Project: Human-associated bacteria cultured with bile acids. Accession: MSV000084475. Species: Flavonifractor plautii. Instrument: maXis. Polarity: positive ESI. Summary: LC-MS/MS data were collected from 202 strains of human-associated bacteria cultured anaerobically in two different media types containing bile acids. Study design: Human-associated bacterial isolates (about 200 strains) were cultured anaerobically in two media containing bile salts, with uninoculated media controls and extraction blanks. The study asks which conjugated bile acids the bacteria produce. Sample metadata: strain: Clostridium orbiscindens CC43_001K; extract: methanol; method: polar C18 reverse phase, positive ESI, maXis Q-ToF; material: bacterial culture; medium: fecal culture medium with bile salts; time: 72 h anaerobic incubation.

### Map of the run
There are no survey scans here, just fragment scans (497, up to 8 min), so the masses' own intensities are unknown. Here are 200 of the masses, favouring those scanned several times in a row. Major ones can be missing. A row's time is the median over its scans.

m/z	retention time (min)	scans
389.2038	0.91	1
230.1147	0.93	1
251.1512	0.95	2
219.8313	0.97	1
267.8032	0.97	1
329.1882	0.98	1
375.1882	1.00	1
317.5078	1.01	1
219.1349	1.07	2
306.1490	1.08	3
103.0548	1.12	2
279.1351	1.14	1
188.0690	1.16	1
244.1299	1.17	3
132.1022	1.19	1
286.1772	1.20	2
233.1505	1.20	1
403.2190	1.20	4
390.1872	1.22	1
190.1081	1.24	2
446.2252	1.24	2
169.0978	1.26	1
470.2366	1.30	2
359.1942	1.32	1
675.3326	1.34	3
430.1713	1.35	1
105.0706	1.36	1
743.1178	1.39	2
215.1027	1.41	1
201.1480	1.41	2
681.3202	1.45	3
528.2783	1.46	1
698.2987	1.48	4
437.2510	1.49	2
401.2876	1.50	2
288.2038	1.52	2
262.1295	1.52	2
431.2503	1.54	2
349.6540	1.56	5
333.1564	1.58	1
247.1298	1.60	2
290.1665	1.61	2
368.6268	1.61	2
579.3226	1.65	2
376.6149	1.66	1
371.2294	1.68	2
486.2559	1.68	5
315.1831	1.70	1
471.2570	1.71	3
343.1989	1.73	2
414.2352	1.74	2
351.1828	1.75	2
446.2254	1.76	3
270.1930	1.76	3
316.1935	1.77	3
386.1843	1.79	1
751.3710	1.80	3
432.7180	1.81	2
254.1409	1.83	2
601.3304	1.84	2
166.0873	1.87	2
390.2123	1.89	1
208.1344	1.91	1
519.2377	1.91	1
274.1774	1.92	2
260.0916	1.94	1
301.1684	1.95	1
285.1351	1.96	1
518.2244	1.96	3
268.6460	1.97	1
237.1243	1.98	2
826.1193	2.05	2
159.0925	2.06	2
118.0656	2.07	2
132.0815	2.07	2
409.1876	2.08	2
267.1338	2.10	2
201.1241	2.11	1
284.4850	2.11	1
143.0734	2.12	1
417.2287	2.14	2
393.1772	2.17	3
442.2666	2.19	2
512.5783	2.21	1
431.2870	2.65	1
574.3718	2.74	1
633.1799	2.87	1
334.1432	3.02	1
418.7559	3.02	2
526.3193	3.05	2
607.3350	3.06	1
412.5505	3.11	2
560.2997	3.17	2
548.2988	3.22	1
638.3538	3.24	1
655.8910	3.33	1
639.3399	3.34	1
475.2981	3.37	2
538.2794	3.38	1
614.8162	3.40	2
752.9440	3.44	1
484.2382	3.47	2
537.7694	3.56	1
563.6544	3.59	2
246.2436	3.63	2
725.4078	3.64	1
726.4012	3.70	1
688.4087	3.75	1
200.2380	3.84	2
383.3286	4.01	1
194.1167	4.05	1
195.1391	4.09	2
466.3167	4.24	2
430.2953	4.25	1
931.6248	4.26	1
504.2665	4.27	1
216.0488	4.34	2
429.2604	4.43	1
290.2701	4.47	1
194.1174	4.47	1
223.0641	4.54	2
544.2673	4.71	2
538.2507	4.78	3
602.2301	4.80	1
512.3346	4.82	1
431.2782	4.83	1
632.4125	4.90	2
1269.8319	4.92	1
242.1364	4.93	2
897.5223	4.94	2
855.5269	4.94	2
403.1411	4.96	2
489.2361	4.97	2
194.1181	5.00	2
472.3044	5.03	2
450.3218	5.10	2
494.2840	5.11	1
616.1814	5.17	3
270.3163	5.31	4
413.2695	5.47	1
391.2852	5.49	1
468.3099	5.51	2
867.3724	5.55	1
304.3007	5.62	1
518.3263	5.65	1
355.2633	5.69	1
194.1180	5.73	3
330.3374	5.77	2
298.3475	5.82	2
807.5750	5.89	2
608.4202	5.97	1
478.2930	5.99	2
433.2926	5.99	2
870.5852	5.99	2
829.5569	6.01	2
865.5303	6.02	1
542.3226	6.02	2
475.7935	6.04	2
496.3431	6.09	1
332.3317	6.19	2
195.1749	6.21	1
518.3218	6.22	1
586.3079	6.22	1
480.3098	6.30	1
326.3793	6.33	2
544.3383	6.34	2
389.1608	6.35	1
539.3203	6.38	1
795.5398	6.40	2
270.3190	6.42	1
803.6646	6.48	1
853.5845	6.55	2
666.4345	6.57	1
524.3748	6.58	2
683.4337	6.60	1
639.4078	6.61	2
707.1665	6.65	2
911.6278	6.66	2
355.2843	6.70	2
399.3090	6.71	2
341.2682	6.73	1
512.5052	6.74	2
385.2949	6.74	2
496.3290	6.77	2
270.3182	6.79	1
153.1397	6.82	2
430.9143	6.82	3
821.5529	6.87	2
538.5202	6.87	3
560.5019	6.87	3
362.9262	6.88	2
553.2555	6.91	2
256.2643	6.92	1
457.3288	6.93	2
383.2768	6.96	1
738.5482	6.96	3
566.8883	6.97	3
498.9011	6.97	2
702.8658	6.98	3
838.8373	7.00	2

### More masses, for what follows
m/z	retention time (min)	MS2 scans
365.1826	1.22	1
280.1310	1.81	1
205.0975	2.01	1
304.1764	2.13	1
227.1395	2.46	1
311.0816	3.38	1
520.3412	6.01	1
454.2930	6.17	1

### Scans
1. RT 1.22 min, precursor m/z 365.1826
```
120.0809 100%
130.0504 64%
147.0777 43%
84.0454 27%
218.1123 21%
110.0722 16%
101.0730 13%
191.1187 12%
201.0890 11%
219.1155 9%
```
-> [M+H]+ of C17H24N4O5; a weak lead is Ala-Phe-Gln, CC(N)C(=O)NC(Cc1ccccc1)C(=O)NC(CCC(N)=O)C(=O)O or something close to it. (p = 0.66).
Annotated peaks: 191.1187 C11H15N2O+; 147.0777 C5H11N2O3+; 130.0504 C5H8NO3+; 120.0809 C8H10N+; 110.0722 C5H8N3+; 84.0454 C4H6NO+

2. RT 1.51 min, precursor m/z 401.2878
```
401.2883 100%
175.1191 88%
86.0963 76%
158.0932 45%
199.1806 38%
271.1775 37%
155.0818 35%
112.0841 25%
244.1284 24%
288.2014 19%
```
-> Likely IIR, CCC(C)C(N)C(=O)NC(C(=O)NC(CCCN=C(N)N)C(=O)O)C(C)CC or a close isomer (C18H36N6O4, [M+H]+). (p = 0.84).
Candidates for C18H36N6O4 [M+H]+, with the chance of each: IIR, CCC(C)C(N)C(=O)NC(C(=O)NC(CCCN=C(N)N)C(=O)O)C(C)CC, p=0.10; leucylisoleucylarginine, CCC(C)C(NC(=O)C(N)CC(C)C)C(=O)NC(CCCN=C(N)N)C(=O)O, p=0.05; leucylleucylarginine, CC(C)CC(N)C(=O)NC(CC(C)C)C(=O)NC(CCCN=C(N)N)C(=O)O, p=0.03; other, p=0.82
Annotated peaks: 401.2883 precursor; 271.1775 C12H23N4O3+; 244.1284 C8H16N6O3+•; 199.1806 C11H23N2O+; 175.1191 C6H15N4O2+; 158.0932 C6H12N3O2+; 155.0818 C7H11N2O2+; 86.0963 C5H12N+

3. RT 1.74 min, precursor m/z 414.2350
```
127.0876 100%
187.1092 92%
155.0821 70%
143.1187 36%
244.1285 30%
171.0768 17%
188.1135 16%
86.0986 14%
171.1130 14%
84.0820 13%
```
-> [M+H]+ of C18H31N5O6; a weak lead is CC(N)C(=O)NC(C(=O)NCC(=O)N1CCCC1C(=O)NC(C)C(=O)O)C(C)C or something close to it. (p = 0.67). Class: Polypeptides.
Annotated peaks: 187.1092 C8H15N2O3+; 171.1130 C8H15N2O2+; 171.0768 C7H11N2O3+; 155.0821 C7H11N2O2+; 143.1187 C7H15N2O+; 127.0876 C6H11N2O+; 84.0820 C5H10N+

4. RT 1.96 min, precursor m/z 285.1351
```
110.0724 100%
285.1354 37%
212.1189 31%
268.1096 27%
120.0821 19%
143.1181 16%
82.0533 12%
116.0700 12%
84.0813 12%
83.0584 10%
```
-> [M+H]+ of C15H16N4O2; a weak lead is CYCLO(-HIS-PHE), O=C1NC(Cc2cnc[nH]2)C(=O)NC1Cc1ccccc1 or something close to it. (p = 0.58). Class: Carboxylic acids and derivatives.
Annotated peaks: 285.1354 precursor; 268.1096 C15H14N3O2+ (NH3 lost); 212.1189 C13H14N3+ (C2H3NO2 lost); 120.0821 C8H10N+; 110.0724 C5H8N3+; 84.0813 C5H10N+

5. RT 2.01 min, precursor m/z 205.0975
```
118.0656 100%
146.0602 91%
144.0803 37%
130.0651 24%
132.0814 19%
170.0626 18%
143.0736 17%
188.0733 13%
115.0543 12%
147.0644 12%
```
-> [M+H]+ of C11H12N2O2; best candidate, uncertain: Tryptophan, NC(Cc1c[nH]c2ccccc12)C(=O)O. (p = 0.70). Class: Indoles and derivatives.
Candidates for C11H12N2O2 [M+H]+, with the chance of each: Tryptophan, NC(Cc1c[nH]c2ccccc12)C(=O)O, p=0.70; other, p=0.30
Annotated peaks: 146.0602 C9H8NO+ (C2H5NO lost); 144.0803 C10H10N+ (CH3NO2 lost); 143.0736 C10H9N+•; 132.0814 C9H10N+ (C2H3NO2 lost); 130.0651 C9H8N+ (C2H5NO2 lost); 118.0656 C8H8N+ (C3H5NO2 lost); 115.0543 C9H7+ (C2H6N2O2 lost)

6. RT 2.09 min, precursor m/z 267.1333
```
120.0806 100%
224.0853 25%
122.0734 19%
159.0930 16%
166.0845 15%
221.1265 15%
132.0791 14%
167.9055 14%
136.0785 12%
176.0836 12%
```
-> [M+H]+ of C13H18N2O4; a weak lead is H-Thr-Phe-OH, CC(O)C(N)C(=O)NC(Cc1ccccc1)C(=O)O or something close to it. (p = 0.54). Class: Carboxylic acids and derivatives. This scan alone may not settle the call.
Annotated peaks: 176.0836 C11H12O2+•; 159.0930 C10H11N2+; 122.0734 C8H10O+•; 120.0806 C8H10N+

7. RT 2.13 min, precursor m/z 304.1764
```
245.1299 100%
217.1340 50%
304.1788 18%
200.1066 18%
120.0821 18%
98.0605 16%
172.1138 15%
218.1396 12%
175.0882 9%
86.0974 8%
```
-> Likely N=C(N)NCCCC1NC(=O)C(Cc2ccccc2)NC1=O or a close isomer (C15H21N5O2, [M+H]+). (p = 0.72).
Annotated peaks: 304.1788 precursor; 245.1299 C14H17N2O2+ (CH5N3 lost); 217.1340 C13H17N2O+ (C2H5N3O lost); 200.1066 C11H12N4+•; 175.0882 C10H11N2O+; 120.0821 C8H10N+; 98.0605 C5H8NO+; 86.0974 C5H12N+

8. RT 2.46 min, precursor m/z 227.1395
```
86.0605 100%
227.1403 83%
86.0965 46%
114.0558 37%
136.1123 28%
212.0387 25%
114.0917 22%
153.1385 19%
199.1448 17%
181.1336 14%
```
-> C11H18N2O3, [M+H]+: cyclo(L-Leu-L-4-Hyp) or an isomer (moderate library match). CC(C)CC1NC(=O)C2CC(O)CN2C1=O. Compound class: Carboxylic acids and derivatives.
Annotated peaks: 227.1403 precursor; 199.1448 C10H19N2O2+ (CO lost); 181.1336 C10H17N2O+ (CH2O2 lost); 153.1385 C9H17N2+ (C2H2O3 lost); 136.1123 C9H14N+ (C2H5NO3 lost); 114.0917 C6H12NO+; 114.0558 C5H8NO2+; 86.0965 C5H12N+; 86.0605 C4H8NO+

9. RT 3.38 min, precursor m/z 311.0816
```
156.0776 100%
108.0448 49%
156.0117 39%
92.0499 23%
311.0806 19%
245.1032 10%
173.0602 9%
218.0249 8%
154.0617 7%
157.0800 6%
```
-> [M+H]+ of C12H14N4O4S, probably Sulfadimethoxine, COc1cc(NS(=O)(=O)c2ccc(N)cc2)nc(OC)n1. (p = 0.79). Class: Benzene and substituted derivatives.
Candidates for C12H14N4O4S [M+H]+, with the chance of each: Sulfadimethoxine, COc1cc(NS(=O)(=O)c2ccc(N)cc2)nc(OC)n1, p=0.79; sulphamoprine, COc1cc(OC)nc(NS(=O)(=O)c2ccc(N)cc2)n1, p=0.09; Sulfadoxine, COc1ncnc(NS(=O)(=O)c2ccc(N)cc2)c1OC, p=0.05; other, p=0.07
Annotated peaks: 311.0806 precursor; 245.1032 C12H13N4O2+ (H2O2S lost); 156.0776 C6H10N3O2+; 156.0117 C6H6NO2S+; 154.0617 C6H8N3O2+; 108.0448 C6H6NO+; 92.0499 C6H6N+

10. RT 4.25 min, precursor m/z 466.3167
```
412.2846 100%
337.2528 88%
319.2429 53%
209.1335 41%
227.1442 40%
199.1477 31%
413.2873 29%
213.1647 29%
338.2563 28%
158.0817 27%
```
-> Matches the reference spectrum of glycocholic acid. Formula C26H43NO6, ion [M+H]+, structure CC(CCC(=O)NCC(=O)O)C1CCC2C3C(O)CC4CC(O)CCC4(C)C3CC(O)C12C. Isomers are not excluded.
Annotated peaks: 412.2846 C26H38NO3+ (3 H2O lost); 337.2528 C24H33O+; 319.2429 C24H31+; 227.1442 C16H19O+; 213.1647 C16H21+; 209.1335 C16H17+; 158.0817 C7H12NO3+

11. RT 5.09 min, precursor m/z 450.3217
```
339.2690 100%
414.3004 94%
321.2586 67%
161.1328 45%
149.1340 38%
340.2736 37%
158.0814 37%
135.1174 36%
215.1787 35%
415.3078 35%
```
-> Neutral formula C26H43NO5 ([M+H]+); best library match Glycoursodeoxycholic acid, SMILES CC(CCC(=O)NCC(=O)O)C1CCC2C3C(O)CC4CC(O)CCC4(C)C3CCC12C. The spectrum does not separate it from glycodeoxycholic acid (CC(CCC(=O)NCC(=O)O)C1CCC2C3CCC4CC(O)CCC4(C)C3CC(O)C12C).
Annotated peaks: 414.3004 C26H40NO3+ (2 H2O lost); 339.2690 C24H35O+; 321.2586 C24H33+; 161.1328 C12H17+; 158.0814 C7H12NO3+; 135.1174 C10H15+

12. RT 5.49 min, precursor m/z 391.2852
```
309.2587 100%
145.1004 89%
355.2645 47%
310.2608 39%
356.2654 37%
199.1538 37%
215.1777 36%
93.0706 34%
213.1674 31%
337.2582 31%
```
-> [M+H]+ of C24H38O4; a weak lead is 12-Ketolithocholic acid, CC(CCC(=O)O)C1CCC2C3CCC4CC(O)CCC4(C)C3CC(=O)C12C or something close to it.

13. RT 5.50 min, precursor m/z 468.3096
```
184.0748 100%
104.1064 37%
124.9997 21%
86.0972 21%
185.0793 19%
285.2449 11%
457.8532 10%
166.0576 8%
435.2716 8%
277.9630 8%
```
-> [M+H]+ of LPC 14:0, C22H46NO7P (rule-based lipid annotation).
Annotated peaks: 285.2449 C20H31N+•; 184.0748 C5H15NO4P+; 124.9997 C2H6O4P+; 104.1064 C5H14NO+; 86.0972 C5H12N+

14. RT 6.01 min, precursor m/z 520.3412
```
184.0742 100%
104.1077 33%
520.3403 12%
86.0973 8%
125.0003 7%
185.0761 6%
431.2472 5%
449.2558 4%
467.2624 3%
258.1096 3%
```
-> lysophosphatidylcholine; LPC 18:2; C26H50NO7P; [M+H]+.
Annotated peaks: 520.3403 precursor; 184.0742 C5H15NO4P+; 125.0003 C2H6O4P+; 104.1077 C5H14NO+; 86.0973 C5H12N+

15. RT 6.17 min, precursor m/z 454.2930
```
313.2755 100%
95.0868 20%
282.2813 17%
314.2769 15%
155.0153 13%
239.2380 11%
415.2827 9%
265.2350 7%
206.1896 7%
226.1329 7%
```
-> Fragments are those of a lysophosphatidylethanolamine. Mass fits LPE 16:0, C21H44NO7P, as [M+H]+. Branching and the place of the chain on the backbone are not determined.
Annotated peaks: 415.2827 C19H44O7P+ (C2HN lost); 313.2755 C19H37O3+; 282.2813 C18H36NO+; 239.2380 C16H31O+; 95.0868 C7H11+

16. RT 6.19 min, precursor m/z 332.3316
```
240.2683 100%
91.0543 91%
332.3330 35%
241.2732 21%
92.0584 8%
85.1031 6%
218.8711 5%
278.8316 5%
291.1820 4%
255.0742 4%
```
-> [M]+ of C23H42N: Benzyl-dimethyl-tetradecylammonium, CCCCCCCCCCCCCC[N+](C)(C)Cc1ccccc1, or an isomer much like it. (p = 0.91). Class: Benzene and substituted derivatives.
Annotated peaks: 332.3330 precursor; 240.2683 C16H34N+ (C7H8 lost); 91.0543 C7H7+

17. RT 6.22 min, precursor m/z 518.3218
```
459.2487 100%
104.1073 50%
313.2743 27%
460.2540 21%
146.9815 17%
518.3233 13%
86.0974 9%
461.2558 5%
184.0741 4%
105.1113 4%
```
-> Lipid LPC 16:0 (C24H50NO7P, [M+Na]+), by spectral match.
Annotated peaks: 518.3233 precursor; 459.2487 C21H41NaO7P+ (C3H9N lost); 313.2743 C19H37O3+; 146.9815 C2H5NaO4P+; 104.1073 C5H14NO+; 86.0974 C5H12N+

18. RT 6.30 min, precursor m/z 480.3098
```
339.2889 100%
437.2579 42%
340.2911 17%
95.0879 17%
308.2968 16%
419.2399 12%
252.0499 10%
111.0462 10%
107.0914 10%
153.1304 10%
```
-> [M+H]+ of LPE 18:1, C23H46NO7P (rule-based lipid annotation). Double-bond position and branching are not determined.
Annotated peaks: 308.2968 C20H38NO+

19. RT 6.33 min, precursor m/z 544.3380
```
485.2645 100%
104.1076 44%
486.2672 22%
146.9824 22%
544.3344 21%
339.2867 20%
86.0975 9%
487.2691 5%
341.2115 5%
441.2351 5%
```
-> C26H52NO7P, [M+Na]+: LPC 18:1 or an isomer (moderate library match).
Annotated peaks: 544.3344 precursor; 485.2645 C23H43NaO7P+ (C3H9N lost); 339.2867 C19H40NaO3+; 146.9824 C2H5NaO4P+; 104.1076 C5H14NO+; 86.0975 C5H12N+

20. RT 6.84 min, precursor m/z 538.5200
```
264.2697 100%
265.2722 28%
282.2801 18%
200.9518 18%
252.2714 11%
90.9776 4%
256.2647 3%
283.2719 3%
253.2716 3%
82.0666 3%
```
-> Level 3: Cer 18:1;O2/16:0 | C34H67NO3 | [M+H]+.
Annotated peaks: 282.2801 C18H36NO+; 264.2697 C18H34N+

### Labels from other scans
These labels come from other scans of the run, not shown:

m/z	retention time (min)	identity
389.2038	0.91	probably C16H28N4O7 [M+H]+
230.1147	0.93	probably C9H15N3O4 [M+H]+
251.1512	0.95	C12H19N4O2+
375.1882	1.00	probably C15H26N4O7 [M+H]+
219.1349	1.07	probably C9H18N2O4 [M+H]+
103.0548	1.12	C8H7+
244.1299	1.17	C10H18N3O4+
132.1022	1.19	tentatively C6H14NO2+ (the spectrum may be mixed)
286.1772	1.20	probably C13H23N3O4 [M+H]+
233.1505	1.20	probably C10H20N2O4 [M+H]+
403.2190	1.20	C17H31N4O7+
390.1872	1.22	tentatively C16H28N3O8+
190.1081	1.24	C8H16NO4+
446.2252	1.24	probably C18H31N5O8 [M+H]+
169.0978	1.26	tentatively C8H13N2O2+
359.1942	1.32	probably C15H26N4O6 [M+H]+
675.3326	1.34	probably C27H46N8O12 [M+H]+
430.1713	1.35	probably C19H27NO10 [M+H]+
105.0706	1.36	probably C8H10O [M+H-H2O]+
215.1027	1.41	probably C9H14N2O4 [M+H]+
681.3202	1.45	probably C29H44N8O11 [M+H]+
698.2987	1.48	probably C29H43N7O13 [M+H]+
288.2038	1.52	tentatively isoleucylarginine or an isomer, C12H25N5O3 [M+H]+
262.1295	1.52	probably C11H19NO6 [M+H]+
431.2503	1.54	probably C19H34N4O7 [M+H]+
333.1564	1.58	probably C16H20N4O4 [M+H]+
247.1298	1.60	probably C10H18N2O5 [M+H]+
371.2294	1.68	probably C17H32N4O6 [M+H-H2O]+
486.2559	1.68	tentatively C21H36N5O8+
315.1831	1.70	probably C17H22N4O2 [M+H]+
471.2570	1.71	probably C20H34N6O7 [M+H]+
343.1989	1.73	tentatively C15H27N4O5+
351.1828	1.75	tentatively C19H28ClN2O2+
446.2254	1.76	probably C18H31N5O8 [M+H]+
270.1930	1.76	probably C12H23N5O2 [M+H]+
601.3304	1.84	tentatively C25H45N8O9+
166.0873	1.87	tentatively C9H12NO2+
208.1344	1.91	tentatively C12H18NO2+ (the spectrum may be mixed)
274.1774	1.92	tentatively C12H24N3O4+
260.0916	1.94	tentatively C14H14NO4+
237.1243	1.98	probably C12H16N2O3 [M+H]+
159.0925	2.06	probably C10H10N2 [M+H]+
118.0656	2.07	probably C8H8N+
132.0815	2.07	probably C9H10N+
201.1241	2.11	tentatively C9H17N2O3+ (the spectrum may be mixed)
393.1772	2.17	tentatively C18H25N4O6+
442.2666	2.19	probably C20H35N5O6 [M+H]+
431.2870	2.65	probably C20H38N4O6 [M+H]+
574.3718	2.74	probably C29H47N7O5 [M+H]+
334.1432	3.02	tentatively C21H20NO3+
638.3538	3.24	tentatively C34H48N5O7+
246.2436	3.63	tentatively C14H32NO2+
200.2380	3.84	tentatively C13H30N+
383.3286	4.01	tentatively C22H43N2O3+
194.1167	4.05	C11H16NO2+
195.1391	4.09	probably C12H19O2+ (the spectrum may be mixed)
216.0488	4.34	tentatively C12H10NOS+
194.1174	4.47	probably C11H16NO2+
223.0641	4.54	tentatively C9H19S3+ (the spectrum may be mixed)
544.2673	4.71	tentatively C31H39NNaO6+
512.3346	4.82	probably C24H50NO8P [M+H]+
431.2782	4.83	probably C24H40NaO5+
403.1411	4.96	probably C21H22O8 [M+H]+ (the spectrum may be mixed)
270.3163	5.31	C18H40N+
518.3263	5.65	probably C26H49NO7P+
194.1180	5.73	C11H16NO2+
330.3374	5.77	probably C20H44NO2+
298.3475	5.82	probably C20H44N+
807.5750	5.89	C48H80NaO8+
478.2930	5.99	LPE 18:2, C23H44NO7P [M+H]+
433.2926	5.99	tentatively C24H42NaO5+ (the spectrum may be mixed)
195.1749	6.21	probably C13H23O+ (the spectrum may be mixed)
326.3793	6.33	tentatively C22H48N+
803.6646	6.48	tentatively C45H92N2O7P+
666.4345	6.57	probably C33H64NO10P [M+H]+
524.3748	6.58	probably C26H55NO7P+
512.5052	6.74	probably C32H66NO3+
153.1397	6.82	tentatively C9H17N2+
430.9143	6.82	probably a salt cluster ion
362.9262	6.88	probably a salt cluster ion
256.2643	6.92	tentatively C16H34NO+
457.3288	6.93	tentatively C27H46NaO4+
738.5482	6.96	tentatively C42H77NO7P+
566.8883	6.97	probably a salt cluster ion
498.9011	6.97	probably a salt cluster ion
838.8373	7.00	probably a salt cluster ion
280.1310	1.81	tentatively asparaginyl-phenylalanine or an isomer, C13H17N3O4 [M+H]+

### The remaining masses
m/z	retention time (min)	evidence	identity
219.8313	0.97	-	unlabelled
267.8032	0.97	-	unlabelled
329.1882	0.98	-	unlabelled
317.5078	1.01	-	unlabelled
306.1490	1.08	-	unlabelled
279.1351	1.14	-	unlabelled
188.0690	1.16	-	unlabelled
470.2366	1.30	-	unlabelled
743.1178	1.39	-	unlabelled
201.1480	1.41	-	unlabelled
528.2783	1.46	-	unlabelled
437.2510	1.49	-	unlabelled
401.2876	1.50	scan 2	likely IIR or an isomer, C18H36N6O4 [M+H]+
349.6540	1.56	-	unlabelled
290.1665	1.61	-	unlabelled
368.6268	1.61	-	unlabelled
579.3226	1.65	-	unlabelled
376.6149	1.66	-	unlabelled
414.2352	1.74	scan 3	tentatively CC(N)C(=O)NC(C(=O)NCC(=O)N1CCCC1C(=O)NC(C)C(=O)O)C(C)C or an isomer, C18H31N5O6 [M+H]+
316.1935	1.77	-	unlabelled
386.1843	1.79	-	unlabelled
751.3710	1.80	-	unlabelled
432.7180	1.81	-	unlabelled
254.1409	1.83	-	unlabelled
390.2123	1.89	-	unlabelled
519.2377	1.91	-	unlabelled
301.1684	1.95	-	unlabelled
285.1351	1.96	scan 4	tentatively CYCLO(-HIS-PHE) or an isomer, C15H16N4O2 [M+H]+
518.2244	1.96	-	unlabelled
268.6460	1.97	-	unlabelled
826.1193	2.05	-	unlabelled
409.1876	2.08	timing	probably [2M+H]+ of the molecule that gives 205.0975 (tentatively Tryptophan)
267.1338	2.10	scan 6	tentatively H-Thr-Phe-OH or an isomer, C13H18N2O4 [M+H]+
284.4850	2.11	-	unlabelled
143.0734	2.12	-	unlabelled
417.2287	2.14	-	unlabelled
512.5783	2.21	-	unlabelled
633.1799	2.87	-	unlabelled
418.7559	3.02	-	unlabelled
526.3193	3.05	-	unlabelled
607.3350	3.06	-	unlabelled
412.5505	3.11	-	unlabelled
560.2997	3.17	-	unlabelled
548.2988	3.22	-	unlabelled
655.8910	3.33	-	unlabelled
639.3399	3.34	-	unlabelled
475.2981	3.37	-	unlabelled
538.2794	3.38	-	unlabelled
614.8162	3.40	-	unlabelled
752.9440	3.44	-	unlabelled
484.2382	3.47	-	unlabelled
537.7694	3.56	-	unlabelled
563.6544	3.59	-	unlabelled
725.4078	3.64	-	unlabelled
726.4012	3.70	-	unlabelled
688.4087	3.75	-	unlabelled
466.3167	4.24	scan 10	putatively glycocholic acid, C26H43NO6 [M+H]+
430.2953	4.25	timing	probably [M+H-2H2O]+ of the molecule that gives 466.3167 (putatively glycocholic acid)
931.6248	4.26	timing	probably [2M+H]+ of the molecule that gives 466.3167 (putatively glycocholic acid)
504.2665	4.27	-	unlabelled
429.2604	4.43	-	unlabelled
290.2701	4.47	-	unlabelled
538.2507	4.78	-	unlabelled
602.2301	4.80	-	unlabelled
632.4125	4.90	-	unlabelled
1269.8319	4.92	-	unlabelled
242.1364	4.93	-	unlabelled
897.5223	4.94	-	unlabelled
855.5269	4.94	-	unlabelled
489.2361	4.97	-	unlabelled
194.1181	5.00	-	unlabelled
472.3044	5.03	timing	probably [M+Na]+ of the molecule that gives 450.3218 (putatively Glycoursodeoxycholic acid or an isomer)
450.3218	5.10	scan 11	putatively Glycoursodeoxycholic acid or an isomer, C26H43NO5 [M+H]+
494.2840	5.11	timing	probably [M+2Na-H]+ of the molecule that gives 450.3218 (putatively Glycoursodeoxycholic acid or an isomer)
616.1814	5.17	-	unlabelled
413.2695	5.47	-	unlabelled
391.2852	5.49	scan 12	tentatively 12-Ketolithocholic acid or an isomer, C24H38O4 [M+H]+
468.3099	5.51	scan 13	LPC 14:0, C22H46NO7P [M+H]+
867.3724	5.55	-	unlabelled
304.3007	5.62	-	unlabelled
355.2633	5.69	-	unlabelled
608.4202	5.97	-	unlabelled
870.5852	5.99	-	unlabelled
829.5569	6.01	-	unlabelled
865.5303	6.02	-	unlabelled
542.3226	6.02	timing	probably [M+Na]+ of the molecule that gives 520.3412 (LPC 18:2)
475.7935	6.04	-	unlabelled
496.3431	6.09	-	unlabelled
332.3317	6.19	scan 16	Benzyl-dimethyl-tetradecylammonium or an isomer, C23H42N [M]+, usually a lab contaminant
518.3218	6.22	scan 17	putatively LPC 16:0, C24H50NO7P [M+Na]+
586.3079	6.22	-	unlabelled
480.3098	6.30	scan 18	LPE 18:1, C23H46NO7P [M+H]+
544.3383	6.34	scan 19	tentatively LPC 18:1 or an isomer, C26H52NO7P [M+Na]+
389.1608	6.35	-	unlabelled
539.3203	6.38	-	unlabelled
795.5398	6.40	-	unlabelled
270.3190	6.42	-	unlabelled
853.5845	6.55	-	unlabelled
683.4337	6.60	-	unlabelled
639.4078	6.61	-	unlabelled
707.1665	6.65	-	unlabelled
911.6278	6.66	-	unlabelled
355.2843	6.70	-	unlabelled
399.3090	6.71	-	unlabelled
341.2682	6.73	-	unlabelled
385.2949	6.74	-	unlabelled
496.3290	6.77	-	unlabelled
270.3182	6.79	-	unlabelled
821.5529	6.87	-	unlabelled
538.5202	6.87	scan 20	Cer 18:1;O2/16:0, C34H67NO3 [M+H]+
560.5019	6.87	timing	probably [M+Na]+ of the molecule that gives 538.5202 (Cer 18:1;O2/16:0)
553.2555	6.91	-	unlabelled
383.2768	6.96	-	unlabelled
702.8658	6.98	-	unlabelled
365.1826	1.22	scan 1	tentatively Ala-Phe-Gln or an isomer, C17H24N4O5 [M+H]+
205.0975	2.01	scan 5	tentatively Tryptophan, C11H12N2O2 [M+H]+
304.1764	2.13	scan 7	likely N=C(N)NCCCC1NC(=O)C(Cc2ccccc2)NC1=O or an isomer, C15H21N5O2 [M+H]+
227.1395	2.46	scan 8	tentatively cyclo(L-Leu-L-4-Hyp) or an isomer, C11H18N2O3 [M+H]+
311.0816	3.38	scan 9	likely Sulfadimethoxine, C12H14N4O4S [M+H]+, often an added standard
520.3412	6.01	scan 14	LPC 18:2, C26H50NO7P [M+H]+
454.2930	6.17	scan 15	LPE 16:0, C21H44NO7P [M+H]+

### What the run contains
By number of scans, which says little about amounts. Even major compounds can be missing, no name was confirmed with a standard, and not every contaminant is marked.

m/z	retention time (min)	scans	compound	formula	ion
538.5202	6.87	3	Cer 18:1;O2/16:0	C34H67NO3	[M+H]+
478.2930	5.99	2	LPE 18:2	C23H44NO7P	[M+H]+
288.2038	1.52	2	tentatively isoleucylarginine or an isomer	C12H25N5O3	[M+H]+
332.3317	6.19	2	Benzyl-dimethyl-tetradecylammonium or an isomer, usually a lab contaminant	C23H42N	[M]+
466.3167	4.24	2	putatively glycocholic acid	C26H43NO6	[M+H]+
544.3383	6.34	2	tentatively LPC 18:1 or an isomer	C26H52NO7P	[M+Na]+
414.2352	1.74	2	tentatively CC(N)C(=O)NC(C(=O)NCC(=O)N1CCCC1C(=O)NC(C)C(=O)O)C(C)C or an isomer	C18H31N5O6	[M+H]+
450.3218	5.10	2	putatively Glycoursodeoxycholic acid or an isomer	C26H43NO5	[M+H]+
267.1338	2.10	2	tentatively H-Thr-Phe-OH or an isomer	C13H18N2O4	[M+H]+
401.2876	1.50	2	likely IIR or an isomer	C18H36N6O4	[M+H]+
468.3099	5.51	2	LPC 14:0	C22H46NO7P	[M+H]+
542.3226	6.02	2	LPC 18:2	C26H50NO7P	probably [M+Na]+
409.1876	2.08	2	tentatively Tryptophan	C11H12N2O2	probably [2M+H]+
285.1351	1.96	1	tentatively CYCLO(-HIS-PHE) or an isomer	C15H16N4O2	[M+H]+
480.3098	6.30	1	LPE 18:1	C23H46NO7P	[M+H]+
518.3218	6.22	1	putatively LPC 16:0	C24H50NO7P	[M+Na]+
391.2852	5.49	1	tentatively 12-Ketolithocholic acid or an isomer	C24H38O4	[M+H]+
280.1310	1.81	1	tentatively asparaginyl-phenylalanine or an isomer	C13H17N3O4	[M+H]+
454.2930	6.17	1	LPE 16:0	C21H44NO7P	[M+H]+
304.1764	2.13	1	likely N=C(N)NCCCC1NC(=O)C(Cc2ccccc2)NC1=O or an isomer	C15H21N5O2	[M+H]+
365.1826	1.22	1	tentatively Ala-Phe-Gln or an isomer	C17H24N4O5	[M+H]+
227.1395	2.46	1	tentatively cyclo(L-Leu-L-4-Hyp) or an isomer	C11H18N2O3	[M+H]+
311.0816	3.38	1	likely Sulfadimethoxine, often an added standard	C12H14N4O4S	[M+H]+